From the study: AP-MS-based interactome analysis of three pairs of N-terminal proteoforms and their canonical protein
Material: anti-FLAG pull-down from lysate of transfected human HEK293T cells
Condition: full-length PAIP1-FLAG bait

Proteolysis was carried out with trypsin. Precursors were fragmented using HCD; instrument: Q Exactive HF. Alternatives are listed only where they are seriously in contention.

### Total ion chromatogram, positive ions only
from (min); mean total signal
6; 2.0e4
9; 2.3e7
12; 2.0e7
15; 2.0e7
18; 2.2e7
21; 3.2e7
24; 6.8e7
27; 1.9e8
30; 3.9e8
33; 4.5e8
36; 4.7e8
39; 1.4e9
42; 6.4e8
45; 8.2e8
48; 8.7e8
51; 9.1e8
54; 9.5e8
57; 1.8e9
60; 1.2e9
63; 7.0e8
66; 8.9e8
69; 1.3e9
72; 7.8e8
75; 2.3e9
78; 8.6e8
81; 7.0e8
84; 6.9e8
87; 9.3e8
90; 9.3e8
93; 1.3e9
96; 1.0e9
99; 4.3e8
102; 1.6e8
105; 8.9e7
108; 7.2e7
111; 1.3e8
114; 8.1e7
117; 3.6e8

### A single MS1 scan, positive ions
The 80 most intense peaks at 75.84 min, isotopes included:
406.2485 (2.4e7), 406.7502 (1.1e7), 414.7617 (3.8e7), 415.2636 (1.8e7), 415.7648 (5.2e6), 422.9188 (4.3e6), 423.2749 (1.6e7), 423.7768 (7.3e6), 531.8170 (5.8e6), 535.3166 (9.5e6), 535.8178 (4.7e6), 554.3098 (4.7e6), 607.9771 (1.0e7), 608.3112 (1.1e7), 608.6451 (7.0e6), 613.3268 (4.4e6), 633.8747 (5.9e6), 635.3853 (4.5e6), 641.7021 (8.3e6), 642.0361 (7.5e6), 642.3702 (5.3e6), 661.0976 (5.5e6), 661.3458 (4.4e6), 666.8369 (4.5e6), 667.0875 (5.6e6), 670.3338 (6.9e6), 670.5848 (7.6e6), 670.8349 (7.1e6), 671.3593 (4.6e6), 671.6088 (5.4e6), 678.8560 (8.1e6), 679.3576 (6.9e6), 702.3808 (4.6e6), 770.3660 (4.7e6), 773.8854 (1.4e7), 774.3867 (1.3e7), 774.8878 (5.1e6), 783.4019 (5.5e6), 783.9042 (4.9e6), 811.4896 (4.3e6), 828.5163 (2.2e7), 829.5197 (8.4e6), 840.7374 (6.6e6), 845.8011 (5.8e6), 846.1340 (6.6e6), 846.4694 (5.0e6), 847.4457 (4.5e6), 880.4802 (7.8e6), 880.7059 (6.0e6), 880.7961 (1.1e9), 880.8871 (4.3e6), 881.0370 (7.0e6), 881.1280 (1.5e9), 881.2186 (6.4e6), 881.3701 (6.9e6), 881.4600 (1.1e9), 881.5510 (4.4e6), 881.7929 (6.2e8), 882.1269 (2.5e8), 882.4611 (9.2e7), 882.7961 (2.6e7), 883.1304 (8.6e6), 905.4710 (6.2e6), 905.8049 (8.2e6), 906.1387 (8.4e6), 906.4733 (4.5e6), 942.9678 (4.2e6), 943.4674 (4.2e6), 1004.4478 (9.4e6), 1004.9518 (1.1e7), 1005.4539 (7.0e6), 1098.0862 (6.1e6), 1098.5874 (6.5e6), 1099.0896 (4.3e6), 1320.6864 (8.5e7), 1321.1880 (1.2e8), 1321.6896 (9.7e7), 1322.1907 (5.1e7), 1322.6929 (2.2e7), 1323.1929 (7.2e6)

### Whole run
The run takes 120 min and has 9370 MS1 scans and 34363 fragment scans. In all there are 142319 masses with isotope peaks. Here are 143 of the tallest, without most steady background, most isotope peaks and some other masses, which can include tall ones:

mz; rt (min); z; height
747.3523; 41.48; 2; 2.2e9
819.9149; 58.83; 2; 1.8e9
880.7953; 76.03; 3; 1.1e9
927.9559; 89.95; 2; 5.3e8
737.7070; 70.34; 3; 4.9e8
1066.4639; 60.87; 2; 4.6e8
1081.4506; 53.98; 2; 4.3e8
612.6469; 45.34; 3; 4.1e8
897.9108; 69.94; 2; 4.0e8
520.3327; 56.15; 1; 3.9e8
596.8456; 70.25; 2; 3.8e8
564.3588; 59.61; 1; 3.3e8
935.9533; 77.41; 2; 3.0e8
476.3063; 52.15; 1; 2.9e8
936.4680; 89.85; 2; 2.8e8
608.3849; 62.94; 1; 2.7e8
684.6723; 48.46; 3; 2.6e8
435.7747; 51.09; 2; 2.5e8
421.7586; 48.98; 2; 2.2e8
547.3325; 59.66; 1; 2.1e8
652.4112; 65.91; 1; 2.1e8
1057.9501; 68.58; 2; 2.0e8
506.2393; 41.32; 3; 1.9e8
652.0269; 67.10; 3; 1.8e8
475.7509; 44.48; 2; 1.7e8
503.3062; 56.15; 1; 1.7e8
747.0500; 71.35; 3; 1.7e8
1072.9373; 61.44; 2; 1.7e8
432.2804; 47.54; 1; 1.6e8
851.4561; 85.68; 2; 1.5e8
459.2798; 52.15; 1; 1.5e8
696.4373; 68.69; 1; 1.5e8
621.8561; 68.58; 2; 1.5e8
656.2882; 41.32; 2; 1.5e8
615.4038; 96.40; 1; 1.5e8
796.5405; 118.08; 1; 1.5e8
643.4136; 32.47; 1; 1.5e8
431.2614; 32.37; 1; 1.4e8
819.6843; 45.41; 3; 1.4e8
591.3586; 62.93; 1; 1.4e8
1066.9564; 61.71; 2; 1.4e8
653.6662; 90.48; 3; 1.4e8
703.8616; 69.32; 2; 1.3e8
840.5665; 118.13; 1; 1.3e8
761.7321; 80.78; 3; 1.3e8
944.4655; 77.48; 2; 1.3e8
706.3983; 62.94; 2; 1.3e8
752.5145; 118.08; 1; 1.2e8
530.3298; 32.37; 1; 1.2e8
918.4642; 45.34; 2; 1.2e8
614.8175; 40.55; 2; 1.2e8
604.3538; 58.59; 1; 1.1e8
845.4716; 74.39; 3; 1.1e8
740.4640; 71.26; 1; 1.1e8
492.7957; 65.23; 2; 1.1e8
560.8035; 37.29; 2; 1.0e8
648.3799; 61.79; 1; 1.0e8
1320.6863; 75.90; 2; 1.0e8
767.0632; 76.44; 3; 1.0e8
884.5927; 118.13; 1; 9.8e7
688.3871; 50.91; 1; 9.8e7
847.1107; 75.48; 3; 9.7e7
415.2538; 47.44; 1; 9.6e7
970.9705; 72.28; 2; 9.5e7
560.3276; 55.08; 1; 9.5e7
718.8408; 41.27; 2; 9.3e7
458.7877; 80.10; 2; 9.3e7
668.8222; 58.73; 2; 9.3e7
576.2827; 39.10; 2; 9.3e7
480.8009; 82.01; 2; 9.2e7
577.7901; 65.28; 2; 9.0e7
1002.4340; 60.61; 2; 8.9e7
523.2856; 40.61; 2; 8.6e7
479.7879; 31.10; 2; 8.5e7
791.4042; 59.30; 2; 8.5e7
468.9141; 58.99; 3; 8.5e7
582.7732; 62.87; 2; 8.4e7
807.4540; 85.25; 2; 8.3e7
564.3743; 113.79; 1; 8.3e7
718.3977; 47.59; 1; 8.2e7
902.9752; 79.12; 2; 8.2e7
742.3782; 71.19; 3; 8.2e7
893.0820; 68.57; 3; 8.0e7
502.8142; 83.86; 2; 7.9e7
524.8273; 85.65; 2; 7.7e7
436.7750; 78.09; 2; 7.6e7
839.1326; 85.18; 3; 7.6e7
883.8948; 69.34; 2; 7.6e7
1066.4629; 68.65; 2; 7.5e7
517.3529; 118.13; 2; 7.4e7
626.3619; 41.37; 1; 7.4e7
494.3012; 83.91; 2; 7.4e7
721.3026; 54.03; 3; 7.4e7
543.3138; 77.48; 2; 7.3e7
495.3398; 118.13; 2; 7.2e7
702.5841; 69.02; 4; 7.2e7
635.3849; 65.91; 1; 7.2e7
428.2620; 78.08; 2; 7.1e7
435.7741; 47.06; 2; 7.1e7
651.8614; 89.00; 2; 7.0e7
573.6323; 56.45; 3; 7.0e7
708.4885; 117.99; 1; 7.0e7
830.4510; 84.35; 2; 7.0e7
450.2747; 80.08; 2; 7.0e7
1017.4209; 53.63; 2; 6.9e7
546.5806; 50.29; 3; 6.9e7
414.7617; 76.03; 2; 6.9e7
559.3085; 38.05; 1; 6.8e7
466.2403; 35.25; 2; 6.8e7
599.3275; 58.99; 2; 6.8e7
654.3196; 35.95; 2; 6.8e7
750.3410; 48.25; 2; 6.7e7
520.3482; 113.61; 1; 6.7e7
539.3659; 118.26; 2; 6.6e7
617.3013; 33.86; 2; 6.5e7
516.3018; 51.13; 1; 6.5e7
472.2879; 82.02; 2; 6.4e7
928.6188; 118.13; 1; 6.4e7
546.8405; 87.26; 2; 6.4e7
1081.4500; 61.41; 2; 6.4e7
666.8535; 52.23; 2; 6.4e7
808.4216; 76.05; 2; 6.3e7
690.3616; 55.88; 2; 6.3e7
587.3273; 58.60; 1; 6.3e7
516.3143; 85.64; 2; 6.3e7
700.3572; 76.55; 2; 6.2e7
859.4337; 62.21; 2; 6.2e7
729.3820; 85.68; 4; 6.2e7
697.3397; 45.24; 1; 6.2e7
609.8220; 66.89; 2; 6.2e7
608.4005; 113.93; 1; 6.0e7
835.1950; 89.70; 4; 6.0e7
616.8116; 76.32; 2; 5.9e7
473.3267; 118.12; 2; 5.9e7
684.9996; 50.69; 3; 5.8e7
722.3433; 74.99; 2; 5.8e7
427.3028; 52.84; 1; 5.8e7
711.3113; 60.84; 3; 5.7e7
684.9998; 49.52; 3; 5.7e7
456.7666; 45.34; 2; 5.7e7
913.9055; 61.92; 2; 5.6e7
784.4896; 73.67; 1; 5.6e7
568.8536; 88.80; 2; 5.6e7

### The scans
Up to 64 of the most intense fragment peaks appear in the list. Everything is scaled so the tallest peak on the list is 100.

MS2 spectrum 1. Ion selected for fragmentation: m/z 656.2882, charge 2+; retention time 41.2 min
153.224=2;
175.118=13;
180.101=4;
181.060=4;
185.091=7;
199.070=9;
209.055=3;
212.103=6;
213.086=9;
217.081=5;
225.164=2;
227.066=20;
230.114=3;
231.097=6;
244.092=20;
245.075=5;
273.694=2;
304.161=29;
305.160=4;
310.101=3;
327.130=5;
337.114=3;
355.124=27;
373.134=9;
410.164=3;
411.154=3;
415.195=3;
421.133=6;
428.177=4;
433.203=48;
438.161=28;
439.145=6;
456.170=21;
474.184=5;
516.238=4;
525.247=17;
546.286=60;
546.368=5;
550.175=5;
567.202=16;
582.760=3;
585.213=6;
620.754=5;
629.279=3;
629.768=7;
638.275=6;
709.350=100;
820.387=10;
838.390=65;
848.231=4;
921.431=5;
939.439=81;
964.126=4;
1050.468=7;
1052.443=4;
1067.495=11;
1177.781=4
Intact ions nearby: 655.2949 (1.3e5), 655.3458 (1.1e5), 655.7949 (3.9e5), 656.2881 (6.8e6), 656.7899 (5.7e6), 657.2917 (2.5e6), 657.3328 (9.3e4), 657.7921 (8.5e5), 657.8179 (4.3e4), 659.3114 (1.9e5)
Best candidate: EDQTEYLEER
Confidence: firm
Close rivals: nothing close
Source protein: Heat shock protein HSP 90-alpha (HSP90AA1, P07900) (or a close relative)
Assigned peaks: y1 at 175.12 | y2 at 304.16 | y3 at 433.20 | y4 at 546.29 | y5 at 709.35 | y6 at 838.39 | y7 at 939.44 | y8 at 1067.50 | b2 at 245.08 | b3 at 373.13 | b4 at 474.18 | y3-H2O at 415.20 | y6-H2O at 820.39 | y7-H2O at 921.43 | y8-NH3 at 1050.47 | y8-H2O++ at 525.25 | y9-H2O++ at 582.76 | b2-H2O at 227.07 | b3-H2O at 355.12 | b4-H2O at 456.17 | b5-H2O at 585.21 | a2 at 217.08 | int(QT-H2O) at 212.10 | int(TE-H2O) at 213.09 | int(QT) at 230.11 | int(TE) at 231.10 | int(DQ) at 244.09

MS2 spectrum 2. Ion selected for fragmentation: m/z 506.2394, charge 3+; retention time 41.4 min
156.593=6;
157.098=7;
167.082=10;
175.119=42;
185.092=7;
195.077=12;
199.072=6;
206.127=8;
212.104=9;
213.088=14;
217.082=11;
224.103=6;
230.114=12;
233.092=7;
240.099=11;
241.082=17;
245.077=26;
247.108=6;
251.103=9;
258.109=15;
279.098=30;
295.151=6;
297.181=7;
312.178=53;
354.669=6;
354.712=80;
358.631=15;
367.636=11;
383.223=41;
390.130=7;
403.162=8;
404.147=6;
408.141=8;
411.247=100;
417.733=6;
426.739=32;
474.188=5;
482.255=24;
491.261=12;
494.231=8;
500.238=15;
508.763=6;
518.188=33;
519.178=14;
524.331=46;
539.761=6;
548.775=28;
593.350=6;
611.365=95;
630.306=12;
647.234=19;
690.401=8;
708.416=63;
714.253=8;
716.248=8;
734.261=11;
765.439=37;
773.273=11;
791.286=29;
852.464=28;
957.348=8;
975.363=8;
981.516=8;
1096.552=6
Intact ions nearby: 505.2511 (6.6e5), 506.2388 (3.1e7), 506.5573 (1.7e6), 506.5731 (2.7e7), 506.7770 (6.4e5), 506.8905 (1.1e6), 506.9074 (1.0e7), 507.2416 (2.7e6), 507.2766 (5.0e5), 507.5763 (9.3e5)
Best candidate: QEYDESGPSIVHR
Confidence: firm
Close rivals: nothing close
Source protein: Actin, cytoplasmic 2 (ACTG1, P63261) (or a close relative)
Assigned peaks: y1 at 175.12 | y2 at 312.18 | y2++ at 156.59 | y3 at 411.25 | y3++ at 206.13 | y4 at 524.33 | y5 at 611.37 | y6 at 708.42 | y6++ at 354.71 | y7 at 765.44 | y7++ at 383.22 | y8 at 852.46 | y8++ at 426.74 | y9 at 981.52 | y9++ at 491.26 | y10++ at 548.78 | y11++ at 630.31 | b2 at 258.11 | y2-NH3 at 295.15 | y5-H2O at 593.35 | y5-H2O++ at 297.18 | y6-H2O at 690.40 | y8-H2O++ at 417.73 | y9-H2O++ at 482.26 | b2-H2O at 240.10 | b2-NH3 at 241.08 | b3-H2O at 403.16 | b3-NH3 at 404.15 | b4-H2O at 518.19 | b4-NH3 at 519.18 | b5-H2O at 647.23 | b6-H2O at 734.26 | b7-H2O at 791.29 | b9-H2O at 975.36 | a2 at 230.11 | precursor-H2O+++ at 500.24 | int(PS-CO) at 157.10 | int(PS-H2O) at 167.08 | int(PS) at 185.09 | int(ES-H2O) at 199.07 | int(ES) at 217.08 | int(DE) at 245.08 | int(YD-CO) at 251.10 | int(YD) at 279.10 | int(EYD-H2O) at 390.13 | int(EYD) at 408.14

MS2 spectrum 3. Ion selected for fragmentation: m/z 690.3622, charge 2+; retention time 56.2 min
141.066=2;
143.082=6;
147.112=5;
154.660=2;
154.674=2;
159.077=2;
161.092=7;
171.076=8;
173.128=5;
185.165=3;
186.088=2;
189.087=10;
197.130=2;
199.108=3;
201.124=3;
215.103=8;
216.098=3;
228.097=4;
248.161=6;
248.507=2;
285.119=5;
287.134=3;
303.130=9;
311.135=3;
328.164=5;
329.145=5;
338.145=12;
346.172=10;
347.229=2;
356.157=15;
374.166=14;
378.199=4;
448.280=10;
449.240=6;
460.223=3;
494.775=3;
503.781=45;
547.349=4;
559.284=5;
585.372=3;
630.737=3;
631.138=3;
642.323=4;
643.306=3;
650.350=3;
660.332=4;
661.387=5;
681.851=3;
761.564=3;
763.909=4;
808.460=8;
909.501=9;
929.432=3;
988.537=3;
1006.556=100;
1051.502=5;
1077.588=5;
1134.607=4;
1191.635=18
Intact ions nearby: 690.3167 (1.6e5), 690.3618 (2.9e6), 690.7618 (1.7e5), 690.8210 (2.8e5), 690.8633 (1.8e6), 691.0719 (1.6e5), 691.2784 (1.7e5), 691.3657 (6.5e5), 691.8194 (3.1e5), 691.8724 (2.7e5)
Best candidate: STGGAPTFNVTVTK
Confidence: firm
Close rivals: nothing close
Source protein: Profilin-1 (PFN1, P07737)
Assigned peaks: y1 at 147.11 | y2 at 248.16 | y3 at 347.23 | y4 at 448.28 | y5 at 547.35 | y6 at 661.39 | y7 at 808.46 | y8 at 909.50 | y9 at 1006.56 | y9++ at 503.78 | y10 at 1077.59 | y11 at 1134.61 | y12 at 1191.64 | b2 at 189.09 | b4 at 303.13 | b5 at 374.17 | y9-H2O at 988.54 | y9-H2O++ at 494.78 | b2-H2O at 171.08 | b3-H2O at 228.10 | b4-H2O at 285.12 | b5-H2O at 356.16 | a2 at 161.09 | a5 at 346.17 | precursor-NH3++ at 681.85 | int(TG-H2O) at 141.07 | int(TG) at 159.08 | int(VT-CO) at 173.13 | int(GGA) at 186.09 | int(PT) at 199.11 | int(VT) at 201.12 | int(TGG) at 216.10 | int(TGGA) at 287.13 | int(PTFNV) at 559.28 | int(PTFNVT) at 660.33

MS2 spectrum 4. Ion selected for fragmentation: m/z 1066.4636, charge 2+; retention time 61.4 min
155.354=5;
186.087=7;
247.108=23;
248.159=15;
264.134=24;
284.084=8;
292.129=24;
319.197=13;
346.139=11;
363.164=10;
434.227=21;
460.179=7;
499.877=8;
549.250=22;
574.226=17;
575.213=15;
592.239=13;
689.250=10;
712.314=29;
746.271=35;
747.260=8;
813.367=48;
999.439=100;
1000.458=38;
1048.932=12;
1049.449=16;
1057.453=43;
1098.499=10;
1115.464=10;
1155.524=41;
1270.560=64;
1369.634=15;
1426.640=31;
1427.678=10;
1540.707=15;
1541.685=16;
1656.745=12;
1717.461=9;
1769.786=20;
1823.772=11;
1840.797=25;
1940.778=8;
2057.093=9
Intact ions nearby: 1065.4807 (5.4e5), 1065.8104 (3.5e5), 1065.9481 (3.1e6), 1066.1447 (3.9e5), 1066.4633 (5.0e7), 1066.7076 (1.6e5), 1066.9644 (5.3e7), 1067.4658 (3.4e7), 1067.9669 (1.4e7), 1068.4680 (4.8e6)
Best candidate: QYANDNGVDGVWTYDDATK
Confidence: firm
Close rivals: nothing close
Source protein: Immunoglobulin G-binding protein G (spg, P06654, Streptococcus sp.), a common contaminant
Assigned peaks: y2 at 248.16 | y3 at 319.20 | y4 at 434.23 | y5 at 549.25 | y6 at 712.31 | y7 at 813.37 | y8 at 999.44 | y9 at 1098.50 | y10 at 1155.52 | y11 at 1270.56 | y12 at 1369.63 | y13 at 1426.64 | y14 at 1540.71 | y16 at 1769.79 | y17 at 1840.80 | b2 at 292.13 | b3 at 363.16 | b5 at 592.24 | y17-NH3 at 1823.77 | b3-NH3 at 346.14 | b4-NH3 at 460.18 | b5-H2O at 574.23 | b5-NH3 at 575.21 | b6-NH3 at 689.25 | b7-NH3 at 746.27 | b11-H2O at 1115.46 | a2 at 264.13 | precursor-H2O++ at 1057.45 | int(AN) at 186.09

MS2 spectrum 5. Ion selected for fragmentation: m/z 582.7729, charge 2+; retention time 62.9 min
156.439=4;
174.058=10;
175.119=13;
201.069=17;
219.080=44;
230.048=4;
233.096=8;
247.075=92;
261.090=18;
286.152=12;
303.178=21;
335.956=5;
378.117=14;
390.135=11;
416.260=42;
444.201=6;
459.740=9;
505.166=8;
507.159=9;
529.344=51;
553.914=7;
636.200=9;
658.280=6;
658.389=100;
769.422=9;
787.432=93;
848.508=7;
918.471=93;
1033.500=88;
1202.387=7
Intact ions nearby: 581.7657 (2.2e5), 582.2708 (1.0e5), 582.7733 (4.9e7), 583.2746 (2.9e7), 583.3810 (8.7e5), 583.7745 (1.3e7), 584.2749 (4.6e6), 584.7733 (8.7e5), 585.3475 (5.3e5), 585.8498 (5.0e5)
Best candidate: MDMEEIIQR
Confidence: firm
Close rivals: nothing close
Source protein: Polyadenylate-binding protein-interacting protein 1 (PAIP1, Q9H074)
Assigned peaks: y1 at 175.12 | y2 at 303.18 | y3 at 416.26 | y4 at 529.34 | y5 at 658.39 | y6 at 787.43 | y7 at 918.47 | y7++ at 459.74 | y8 at 1033.50 | b2 at 247.08 | b3 at 378.12 | b4 at 507.16 | b5 at 636.20 | y2-NH3 at 286.15 | y6-H2O at 769.42 | a2 at 219.08 | int(ME-CO) at 233.10 | int(ME) at 261.09 | int(MEE) at 390.14

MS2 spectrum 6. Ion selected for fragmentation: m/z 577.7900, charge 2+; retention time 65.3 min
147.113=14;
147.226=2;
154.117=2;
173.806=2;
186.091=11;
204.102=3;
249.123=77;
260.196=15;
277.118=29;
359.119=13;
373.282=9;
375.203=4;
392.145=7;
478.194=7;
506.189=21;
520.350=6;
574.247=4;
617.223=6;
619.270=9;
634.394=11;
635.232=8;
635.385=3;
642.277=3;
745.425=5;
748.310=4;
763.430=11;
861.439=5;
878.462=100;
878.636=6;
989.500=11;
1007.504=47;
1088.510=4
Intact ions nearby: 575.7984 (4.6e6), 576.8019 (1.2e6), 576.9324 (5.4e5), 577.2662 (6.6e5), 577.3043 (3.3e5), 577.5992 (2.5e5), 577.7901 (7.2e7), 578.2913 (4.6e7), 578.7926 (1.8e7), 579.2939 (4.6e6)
Best candidate: FEDENFILK
Confidence: firm
Close rivals: nothing close
Source protein: Peptidyl-prolyl cis-trans isomerase A (PPIA, P62937)
Assigned peaks: y1 at 147.11 | y2 at 260.20 | y3 at 373.28 | y4 at 520.35 | y5 at 634.39 | y6 at 763.43 | y7 at 878.46 | y8 at 1007.50 | b2 at 277.12 | b3 at 392.15 | b5 at 635.23 | y6-H2O at 745.43 | y7-NH3 at 861.44 | y8-H2O at 989.50 | b5-H2O at 617.22 | a2 at 249.12 | int(DEN) at 359.12 | int(NFI) at 375.20 | int(DENF) at 506.19

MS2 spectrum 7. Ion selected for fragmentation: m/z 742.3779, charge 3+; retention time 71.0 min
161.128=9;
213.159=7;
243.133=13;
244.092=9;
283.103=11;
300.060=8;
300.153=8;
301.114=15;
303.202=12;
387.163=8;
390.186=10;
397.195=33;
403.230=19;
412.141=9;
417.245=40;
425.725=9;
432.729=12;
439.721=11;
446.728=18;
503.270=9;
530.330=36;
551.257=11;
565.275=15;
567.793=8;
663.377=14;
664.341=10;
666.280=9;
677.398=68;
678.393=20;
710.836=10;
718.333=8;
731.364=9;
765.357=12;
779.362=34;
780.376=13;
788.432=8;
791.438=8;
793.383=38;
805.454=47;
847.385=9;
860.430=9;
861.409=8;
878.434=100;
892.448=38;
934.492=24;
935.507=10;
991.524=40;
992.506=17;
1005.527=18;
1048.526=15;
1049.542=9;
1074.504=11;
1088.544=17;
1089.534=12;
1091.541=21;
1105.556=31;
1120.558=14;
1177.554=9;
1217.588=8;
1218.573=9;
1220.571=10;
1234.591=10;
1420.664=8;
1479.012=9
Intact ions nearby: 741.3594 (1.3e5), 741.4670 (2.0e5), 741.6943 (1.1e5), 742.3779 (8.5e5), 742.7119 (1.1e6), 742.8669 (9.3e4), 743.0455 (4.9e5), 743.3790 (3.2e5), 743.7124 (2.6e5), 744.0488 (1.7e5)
Best candidate: LGEHNIEVLEGNEQFINAAK
Confidence: firm
Close rivals: nothing close
Source protein: Serine protease 1 (PRSS1, P07477) (or a close relative)
Assigned peaks: y4 at 403.23 | y6 at 663.38 | y7 at 791.44 | y10 at 1091.54 | y11 at 1220.57 | b3 at 300.15 | b5 at 551.26 | b6 at 664.34 | b7 at 793.38 | b7++ at 397.20 | b8 at 892.45 | b8++ at 446.73 | b9 at 1005.53 | b9++ at 503.27 | b10++ at 567.79 | y10-NH3 at 1074.50 | int(EGN-H2O) at 283.10 | int(EGN) at 301.11

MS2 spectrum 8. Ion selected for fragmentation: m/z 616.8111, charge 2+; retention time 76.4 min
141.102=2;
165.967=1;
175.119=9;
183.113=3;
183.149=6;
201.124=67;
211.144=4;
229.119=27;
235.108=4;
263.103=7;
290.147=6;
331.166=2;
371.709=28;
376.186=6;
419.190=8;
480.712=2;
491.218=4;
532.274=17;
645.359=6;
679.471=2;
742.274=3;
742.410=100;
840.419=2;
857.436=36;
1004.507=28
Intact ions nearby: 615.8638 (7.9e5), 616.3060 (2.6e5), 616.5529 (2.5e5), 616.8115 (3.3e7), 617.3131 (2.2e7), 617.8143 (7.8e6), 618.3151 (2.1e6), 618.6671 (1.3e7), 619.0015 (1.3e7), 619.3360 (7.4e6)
Best candidate: DLFDPIIEDR
Confidence: firm
Close rivals: nothing close
Source protein: Creatine kinase B-type (CKB, P12277)
Assigned peaks: y1 at 175.12 | y2 at 290.15 | y3 at 419.19 | y4 at 532.27 | y5 at 645.36 | y6 at 742.41 | y6++ at 371.71 | y7 at 857.44 | y8 at 1004.51 | b2 at 229.12 | b3 at 376.19 | b4 at 491.22 | y7-NH3 at 840.42 | a2 at 201.12 | int(PI-CO) at 183.15 | int(PI) at 211.14 | int(FD-CO) at 235.11 | int(FD) at 263.10

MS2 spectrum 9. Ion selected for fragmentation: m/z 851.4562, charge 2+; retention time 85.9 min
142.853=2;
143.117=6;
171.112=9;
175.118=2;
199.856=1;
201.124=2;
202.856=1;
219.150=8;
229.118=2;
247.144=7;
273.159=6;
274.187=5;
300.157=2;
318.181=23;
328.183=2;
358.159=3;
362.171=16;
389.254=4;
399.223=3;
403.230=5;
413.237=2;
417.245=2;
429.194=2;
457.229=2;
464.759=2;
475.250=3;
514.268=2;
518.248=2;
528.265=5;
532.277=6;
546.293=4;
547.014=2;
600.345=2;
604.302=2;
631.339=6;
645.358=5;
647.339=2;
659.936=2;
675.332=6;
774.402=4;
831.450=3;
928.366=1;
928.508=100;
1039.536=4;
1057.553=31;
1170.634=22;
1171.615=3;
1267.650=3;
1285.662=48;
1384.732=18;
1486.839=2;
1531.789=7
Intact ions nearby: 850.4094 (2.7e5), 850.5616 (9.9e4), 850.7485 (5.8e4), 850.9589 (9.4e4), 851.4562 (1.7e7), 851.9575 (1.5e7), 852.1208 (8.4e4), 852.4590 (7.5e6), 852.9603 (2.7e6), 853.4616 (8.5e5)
Best candidate: AVFVDLEPTVIDEVR
Confidence: firm
Close rivals: nothing close
Source protein: Tubulin alpha-1B chain (TUBA1B, P68363) (or a close relative)
Assigned peaks: y1 at 175.12 | y2 at 274.19 | y3 at 403.23 | y4 at 518.25 | y5 at 631.34 | y7 at 831.45 | y8 at 928.51 | y8++ at 464.76 | y9 at 1057.55 | y10 at 1170.63 | y11 at 1285.66 | y12 at 1384.73 | y13 at 1531.79 | b2 at 171.11 | b3 at 318.18 | b4 at 417.25 | b5 at 532.28 | b6 at 645.36 | b7 at 774.40 | y9-H2O at 1039.54 | y11-H2O at 1267.65 | b5-H2O at 514.27 | a2 at 143.12 | a4 at 389.25 | int(TV) at 201.12 | int(VF-CO) at 219.15 | int(DL) at 229.12 | int(VF) at 247.14 | int(DLE) at 358.16 | int(FVD) at 362.17 | int(VDLE) at 457.23

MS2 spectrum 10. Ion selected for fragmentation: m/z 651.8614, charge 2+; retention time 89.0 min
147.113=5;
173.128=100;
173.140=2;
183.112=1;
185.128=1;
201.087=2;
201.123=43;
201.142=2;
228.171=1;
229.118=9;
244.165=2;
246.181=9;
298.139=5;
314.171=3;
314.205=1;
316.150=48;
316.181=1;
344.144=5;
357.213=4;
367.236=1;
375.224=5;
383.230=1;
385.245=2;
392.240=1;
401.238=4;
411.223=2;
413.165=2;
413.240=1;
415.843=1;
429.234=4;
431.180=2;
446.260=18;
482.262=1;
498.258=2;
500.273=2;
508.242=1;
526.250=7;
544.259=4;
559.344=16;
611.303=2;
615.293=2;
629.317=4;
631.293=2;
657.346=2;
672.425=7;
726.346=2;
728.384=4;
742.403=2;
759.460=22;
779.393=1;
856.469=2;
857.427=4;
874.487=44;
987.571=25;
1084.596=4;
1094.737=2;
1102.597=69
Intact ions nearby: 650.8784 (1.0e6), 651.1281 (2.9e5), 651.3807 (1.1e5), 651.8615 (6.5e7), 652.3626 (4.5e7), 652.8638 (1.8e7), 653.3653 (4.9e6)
Best candidate: SLDLDSIIAEVK
Confidence: firm
Close rivals: nothing close
Source protein: Keratin, type II cytoskeletal 1 (KRT1, P04264) (or a close relative), a common contaminant
Assigned peaks: y1 at 147.11 | y2 at 246.18 | y3 at 375.22 | y4 at 446.26 | y5 at 559.34 | y6 at 672.43 | y7 at 759.46 | y8 at 874.49 | y9 at 987.57 | y10 at 1102.60 | b2 at 201.12 | b3 at 316.15 | b4 at 429.23 | b5 at 544.26 | b6 at 631.29 | y2-H2O at 228.17 | y3-H2O at 357.21 | y8-H2O at 856.47 | y10-H2O at 1084.60 | b2-H2O at 183.11 | b3-H2O at 298.14 | b4-H2O at 411.22 | b5-H2O at 526.25 | a2 at 173.13 | a4 at 401.24 | int(IA) at 185.13 | int(AE) at 201.09 | int(LD) at 229.12 | int(IAE) at 314.17 | int(SII) at 314.21 | int(DLD) at 344.14 | int(SIIA) at 385.25 | int(IAEV) at 413.24 | int(DLDS) at 431.18

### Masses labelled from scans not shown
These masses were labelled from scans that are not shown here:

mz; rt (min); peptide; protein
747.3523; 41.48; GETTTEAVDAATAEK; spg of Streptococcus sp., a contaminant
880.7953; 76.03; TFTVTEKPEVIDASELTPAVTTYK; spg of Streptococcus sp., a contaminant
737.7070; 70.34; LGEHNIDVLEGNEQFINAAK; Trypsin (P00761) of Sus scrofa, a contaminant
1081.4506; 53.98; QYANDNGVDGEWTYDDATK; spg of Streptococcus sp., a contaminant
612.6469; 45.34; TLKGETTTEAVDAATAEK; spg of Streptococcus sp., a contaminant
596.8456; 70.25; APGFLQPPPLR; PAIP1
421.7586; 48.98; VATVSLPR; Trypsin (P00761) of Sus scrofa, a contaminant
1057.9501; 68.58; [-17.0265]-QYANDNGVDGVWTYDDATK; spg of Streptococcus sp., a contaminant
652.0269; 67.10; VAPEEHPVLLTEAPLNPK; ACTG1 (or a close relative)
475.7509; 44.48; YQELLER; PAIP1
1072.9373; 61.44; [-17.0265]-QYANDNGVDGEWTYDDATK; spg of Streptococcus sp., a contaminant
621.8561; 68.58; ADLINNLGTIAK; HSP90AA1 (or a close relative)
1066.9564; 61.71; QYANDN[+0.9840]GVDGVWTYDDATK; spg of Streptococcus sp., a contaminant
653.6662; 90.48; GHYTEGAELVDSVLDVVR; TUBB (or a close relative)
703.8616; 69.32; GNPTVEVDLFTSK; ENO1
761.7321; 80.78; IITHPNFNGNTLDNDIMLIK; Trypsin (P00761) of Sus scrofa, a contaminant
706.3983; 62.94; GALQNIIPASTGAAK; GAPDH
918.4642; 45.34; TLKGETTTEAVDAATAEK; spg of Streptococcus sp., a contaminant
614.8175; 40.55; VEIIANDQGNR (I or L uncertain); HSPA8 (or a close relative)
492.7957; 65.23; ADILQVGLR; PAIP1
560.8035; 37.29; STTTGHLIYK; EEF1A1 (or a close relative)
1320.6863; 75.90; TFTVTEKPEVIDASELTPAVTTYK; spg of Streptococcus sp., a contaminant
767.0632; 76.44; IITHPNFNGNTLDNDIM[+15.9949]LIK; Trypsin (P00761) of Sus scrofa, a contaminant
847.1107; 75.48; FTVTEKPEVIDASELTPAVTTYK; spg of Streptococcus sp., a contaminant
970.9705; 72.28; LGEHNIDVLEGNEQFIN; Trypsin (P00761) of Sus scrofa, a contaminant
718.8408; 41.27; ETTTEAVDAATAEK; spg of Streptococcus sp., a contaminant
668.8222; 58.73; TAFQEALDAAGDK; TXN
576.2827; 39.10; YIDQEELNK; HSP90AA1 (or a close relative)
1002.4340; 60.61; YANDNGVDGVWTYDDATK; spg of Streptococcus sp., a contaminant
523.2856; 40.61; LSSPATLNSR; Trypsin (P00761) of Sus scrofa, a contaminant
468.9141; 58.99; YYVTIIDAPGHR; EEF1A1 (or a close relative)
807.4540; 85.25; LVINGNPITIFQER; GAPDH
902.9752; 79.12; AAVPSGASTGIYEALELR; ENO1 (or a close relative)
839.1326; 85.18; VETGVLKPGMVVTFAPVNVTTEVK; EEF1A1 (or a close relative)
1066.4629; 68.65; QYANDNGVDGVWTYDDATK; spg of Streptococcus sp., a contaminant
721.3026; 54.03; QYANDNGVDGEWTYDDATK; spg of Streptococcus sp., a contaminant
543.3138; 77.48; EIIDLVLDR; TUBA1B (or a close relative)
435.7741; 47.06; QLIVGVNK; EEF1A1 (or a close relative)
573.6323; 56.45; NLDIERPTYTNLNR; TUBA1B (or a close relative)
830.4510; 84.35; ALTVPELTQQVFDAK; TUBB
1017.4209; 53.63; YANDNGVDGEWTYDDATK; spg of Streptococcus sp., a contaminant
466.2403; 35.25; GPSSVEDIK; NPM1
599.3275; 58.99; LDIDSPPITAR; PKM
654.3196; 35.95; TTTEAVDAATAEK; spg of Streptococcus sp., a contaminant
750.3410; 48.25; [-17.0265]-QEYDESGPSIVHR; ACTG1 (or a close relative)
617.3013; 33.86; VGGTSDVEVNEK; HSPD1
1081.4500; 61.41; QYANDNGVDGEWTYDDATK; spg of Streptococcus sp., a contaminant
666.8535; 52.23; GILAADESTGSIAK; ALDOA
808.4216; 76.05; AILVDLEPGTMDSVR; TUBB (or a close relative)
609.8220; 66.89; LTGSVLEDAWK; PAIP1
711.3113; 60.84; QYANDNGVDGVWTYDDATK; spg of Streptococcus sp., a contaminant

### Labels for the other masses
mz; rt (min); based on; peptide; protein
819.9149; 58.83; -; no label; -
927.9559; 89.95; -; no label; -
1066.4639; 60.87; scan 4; QYANDNGVDGVWTYDDATK; spg of Streptococcus sp., a contaminant
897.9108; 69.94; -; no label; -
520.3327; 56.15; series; likely an ethoxylated polymer, in a series 44.026 Da apart in neutral mass; -
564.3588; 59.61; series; likely an ethoxylated polymer, in a series 44.026 Da apart in neutral mass; -
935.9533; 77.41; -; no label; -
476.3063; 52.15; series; likely an ethoxylated polymer, in a series 44.026 Da apart in neutral mass; -
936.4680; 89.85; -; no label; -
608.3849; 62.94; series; likely an ethoxylated polymer, in a series 44.026 Da apart in neutral mass; -
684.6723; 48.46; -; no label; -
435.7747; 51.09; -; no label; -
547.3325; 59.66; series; likely an ethoxylated polymer, in a series 44.026 Da apart in neutral mass; -
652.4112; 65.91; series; likely an ethoxylated polymer, in a series 44.026 Da apart in neutral mass; -
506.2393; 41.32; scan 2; QEYDESGPSIVHR; ACTG1 (or a close relative)
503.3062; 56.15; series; likely an ethoxylated polymer, in a series 44.026 Da apart in neutral mass; -
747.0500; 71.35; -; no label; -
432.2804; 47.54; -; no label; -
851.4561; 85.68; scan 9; AVFVDLEPTVIDEVR; TUBA1B (or a close relative)
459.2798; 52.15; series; likely an ethoxylated polymer, in a series 44.026 Da apart in neutral mass; -
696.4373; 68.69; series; likely an ethoxylated polymer, in a series 44.026 Da apart in neutral mass; -
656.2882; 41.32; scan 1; EDQTEYLEER; HSP90AA1 (or a close relative)
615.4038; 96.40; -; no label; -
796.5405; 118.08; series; likely an ethoxylated polymer, in a series 44.026 Da apart in neutral mass; -
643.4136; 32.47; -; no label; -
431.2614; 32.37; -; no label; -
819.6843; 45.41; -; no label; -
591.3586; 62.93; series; likely an ethoxylated polymer, in a series 44.026 Da apart in neutral mass; -
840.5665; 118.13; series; likely an ethoxylated polymer, in a series 44.026 Da apart in neutral mass; -
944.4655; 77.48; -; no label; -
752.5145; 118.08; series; likely an ethoxylated polymer, in a series 44.026 Da apart in neutral mass; -
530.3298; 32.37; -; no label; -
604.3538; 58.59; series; likely an ethoxylated polymer, in a series 44.026 Da apart in neutral mass; -
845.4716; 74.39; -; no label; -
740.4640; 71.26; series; likely an ethoxylated polymer, in a series 44.026 Da apart in neutral mass; -
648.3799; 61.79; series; likely an ethoxylated polymer, in a series 44.026 Da apart in neutral mass; -
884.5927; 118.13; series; likely an ethoxylated polymer, in a series 44.026 Da apart in neutral mass; -
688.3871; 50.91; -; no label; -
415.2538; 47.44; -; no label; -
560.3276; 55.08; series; likely an ethoxylated polymer, in a series 44.026 Da apart in neutral mass; -
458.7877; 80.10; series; likely an ethoxylated polymer, in a series 44.026 Da apart in neutral mass; -
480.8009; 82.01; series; likely an ethoxylated polymer, in a series 44.026 Da apart in neutral mass; -
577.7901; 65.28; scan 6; FEDENFILK; PPIA
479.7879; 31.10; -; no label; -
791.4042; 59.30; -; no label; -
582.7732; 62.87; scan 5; MDMEEIIQR; PAIP1
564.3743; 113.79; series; likely an ethoxylated polymer, in a series 44.026 Da apart in neutral mass; -
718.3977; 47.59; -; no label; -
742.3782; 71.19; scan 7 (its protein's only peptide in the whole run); LGEHNIEVLEGNEQFINAAK; PRSS1 (or a close relative) (rests on one peptide)
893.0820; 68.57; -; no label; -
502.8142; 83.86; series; likely an ethoxylated polymer, in a series 44.026 Da apart in neutral mass; -
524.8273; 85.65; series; likely an ethoxylated polymer, in a series 44.026 Da apart in neutral mass; -
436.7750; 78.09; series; likely an ethoxylated polymer, in a series 44.026 Da apart in neutral mass; -
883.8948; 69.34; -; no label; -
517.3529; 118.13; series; likely an ethoxylated polymer, in a series 44.026 Da apart in neutral mass; -
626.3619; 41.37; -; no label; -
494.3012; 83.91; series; likely an ethoxylated polymer, in a series 44.026 Da apart in neutral mass; -
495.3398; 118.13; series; likely an ethoxylated polymer, in a series 44.026 Da apart in neutral mass; -
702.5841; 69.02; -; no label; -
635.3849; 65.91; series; likely an ethoxylated polymer, in a series 44.026 Da apart in neutral mass; -
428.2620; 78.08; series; likely an ethoxylated polymer, in a series 44.026 Da apart in neutral mass; -
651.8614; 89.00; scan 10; SLDLDSIIAEVK; KRT1 (or a close relative), a contaminant
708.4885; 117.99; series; likely an ethoxylated polymer, in a series 44.026 Da apart in neutral mass; -
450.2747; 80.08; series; likely an ethoxylated polymer, in a series 44.026 Da apart in neutral mass; -
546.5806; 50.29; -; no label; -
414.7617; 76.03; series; likely an ethoxylated polymer, in a series 44.026 Da apart in neutral mass; -
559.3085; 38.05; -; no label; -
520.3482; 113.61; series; likely an ethoxylated polymer, in a series 44.026 Da apart in neutral mass; -
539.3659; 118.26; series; likely an ethoxylated polymer, in a series 44.026 Da apart in neutral mass; -
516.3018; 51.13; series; likely an ethoxylated polymer, in a series 44.026 Da apart in neutral mass; -
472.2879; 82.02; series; likely an ethoxylated polymer, in a series 44.026 Da apart in neutral mass; -
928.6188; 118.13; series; likely an ethoxylated polymer, in a series 44.026 Da apart in neutral mass; -
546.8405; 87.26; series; likely an ethoxylated polymer, in a series 44.026 Da apart in neutral mass; -
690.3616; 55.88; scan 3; STGGAPTFNVTVTK; PFN1
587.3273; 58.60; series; likely an ethoxylated polymer, in a series 44.026 Da apart in neutral mass; -
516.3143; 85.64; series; likely an ethoxylated polymer, in a series 44.026 Da apart in neutral mass; -
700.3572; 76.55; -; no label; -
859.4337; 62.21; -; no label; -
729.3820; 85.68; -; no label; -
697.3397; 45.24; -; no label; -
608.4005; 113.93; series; likely an ethoxylated polymer, in a series 44.026 Da apart in neutral mass; -
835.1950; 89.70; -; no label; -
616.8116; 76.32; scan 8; DLFDPIIEDR; CKB
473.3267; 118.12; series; likely an ethoxylated polymer, in a series 44.026 Da apart in neutral mass; -
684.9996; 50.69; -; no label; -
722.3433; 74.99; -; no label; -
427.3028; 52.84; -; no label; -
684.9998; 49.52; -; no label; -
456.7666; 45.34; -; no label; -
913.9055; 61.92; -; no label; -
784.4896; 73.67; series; likely an ethoxylated polymer, in a series 44.026 Da apart in neutral mass; -
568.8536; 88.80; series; likely an ethoxylated polymer, in a series 44.026 Da apart in neutral mass; -

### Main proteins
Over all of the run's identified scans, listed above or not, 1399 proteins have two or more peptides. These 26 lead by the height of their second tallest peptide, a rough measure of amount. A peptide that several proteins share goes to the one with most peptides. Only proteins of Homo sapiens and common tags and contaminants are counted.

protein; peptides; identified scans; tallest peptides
Immunoglobulin G-binding protein G (spg, P06654, Streptococcus sp.), a common contaminant; 62; 495; 2.2e9 1.1e9 4.6e8
Trypsin (P00761, Sus scrofa), a common contaminant; 32; 130; 4.9e8 2.2e8 1.3e8
Actin, cytoplasmic 2 (ACTG1, P63261) (or a close relative); 34; 204; 1.9e8 1.8e8 1.3e8
Polyadenylate-binding protein-interacting protein 1 (PAIP1, Q9H074); 45; 268; 3.8e8 1.7e8 1.1e8
Heat shock protein HSP 90-alpha (HSP90AA1, P07900); 64; 220; 1.5e8 1.5e8 1.3e8
Elongation factor 1-alpha 1 (EEF1A1, P68104) (or a close relative); 36; 229; 1.8e8 1.0e8 8.5e7
Tubulin alpha-1B chain (TUBA1B, P68363) (or a close relative); 37; 121; 1.5e8 9.6e7 7.3e7
Heat shock cognate 71 kDa protein (HSPA8, P11142); 51; 182; 1.2e8 8.7e7 8.3e7
Glyceraldehyde-3-phosphate dehydrogenase (GAPDH, P04406); 26; 143; 1.3e8 8.3e7 4.6e7
Alpha-enolase (ENO1, P06733); 40; 171; 1.3e8 8.2e7 5.2e7
Tubulin beta chain (TUBB, P07437); 41; 161; 1.4e8 7.0e7 6.3e7
60 kDa heat shock protein, mitochondrial (HSPD1, P10809); 42; 171; 6.5e7 5.4e7 4.3e7
Creatine kinase B-type (CKB, P12277); 28; 107; 5.9e7 5.4e7 3.5e7
Heat shock 70 kDa protein 1A (HSPA1A, P0DMV8); 41; 149; 6.0e7 5.3e7 3.9e7
Keratin, type II cytoskeletal 1 (KRT1, P04264), a common contaminant; 59; 149; 7.0e7 5.2e7 5.0e7
Fructose-bisphosphate aldolase A (ALDOA, P04075); 31; 73; 6.4e7 4.8e7 3.8e7
Heat shock protein HSP 90-beta (HSP90AB1, P08238); 30; 79; 7.3e7 4.7e7 4.5e7
L-lactate dehydrogenase B chain (LDHB, P07195); 24; 63; 5.4e7 4.7e7 4.7e7
Profilin-1 (PFN1, P07737); 13; 41; 6.3e7 4.6e7 1.7e7
Pyruvate kinase PKM (PKM, P14618); 35; 115; 6.8e7 4.4e7 4.1e7
Alpha-2-HS-glycoprotein (AHSG, P12763, Bos taurus), a common contaminant; 13; 30; 5.6e7 4.4e7 4.3e7
Peroxiredoxin-1 (PRDX1, Q06830); 17; 49; 4.9e7 4.0e7 1.7e7
L-lactate dehydrogenase A chain (LDHA, P00338); 20; 47; 4.2e7 4.0e7 2.6e7
Keratin, type I cytoskeletal 10 (KRT10, P13645), a common contaminant; 38; 107; 5.5e7 3.9e7 3.7e7
Prothymosin alpha (PTMA, P06454); 3; 12; 1.0e8 3.9e7 3.0e6
Protein SET (SET, Q01105); 17; 35; 4.2e7 3.8e7 2.3e7

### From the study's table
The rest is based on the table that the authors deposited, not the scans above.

Title: Full-length PAIP1 anti-FLAG pull-down versus eDHFR control in human HEK293T cells

FLAG-tagged full-length PAIP1 was expressed in human HEK293T cells and captured from lysates with anti-FLAG antibody, alongside a FLAG-tagged bacterial eDHFR control. PAIP1 (poly(A)-binding protein-interacting protein 1) binds cytoplasmic poly(A)-binding proteins and promotes translation of polyadenylated mRNAs.

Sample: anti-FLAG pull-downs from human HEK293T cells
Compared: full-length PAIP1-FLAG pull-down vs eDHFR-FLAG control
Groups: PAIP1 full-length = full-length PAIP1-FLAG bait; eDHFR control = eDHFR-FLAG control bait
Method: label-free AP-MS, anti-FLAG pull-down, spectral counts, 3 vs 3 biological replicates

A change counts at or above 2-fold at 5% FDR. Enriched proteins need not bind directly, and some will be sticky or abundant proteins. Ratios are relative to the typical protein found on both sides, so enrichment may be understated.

Of 2160 proteins tested, 4 were enriched.

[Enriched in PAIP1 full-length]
PAIP1 [Q9H074]; 73-fold, q=0.002
PABPC4L/PABPC4 [P0CB38]; 5.5-fold, q=0.02
DDX21 [Q9NR30]; 5.1-fold, q=0.03
PABPC1/PABPC1L/PABPC5/… [P11940]; 3.8-fold, q=0.02

Besides PAIP1, the enriched proteins include the poly(A)-binding proteins PABPC1 and PABPC4, which are the best-known partners of PAIP1. The nucleolar RNA helicase DDX21 also co-purified. It may be bound by way of RNA.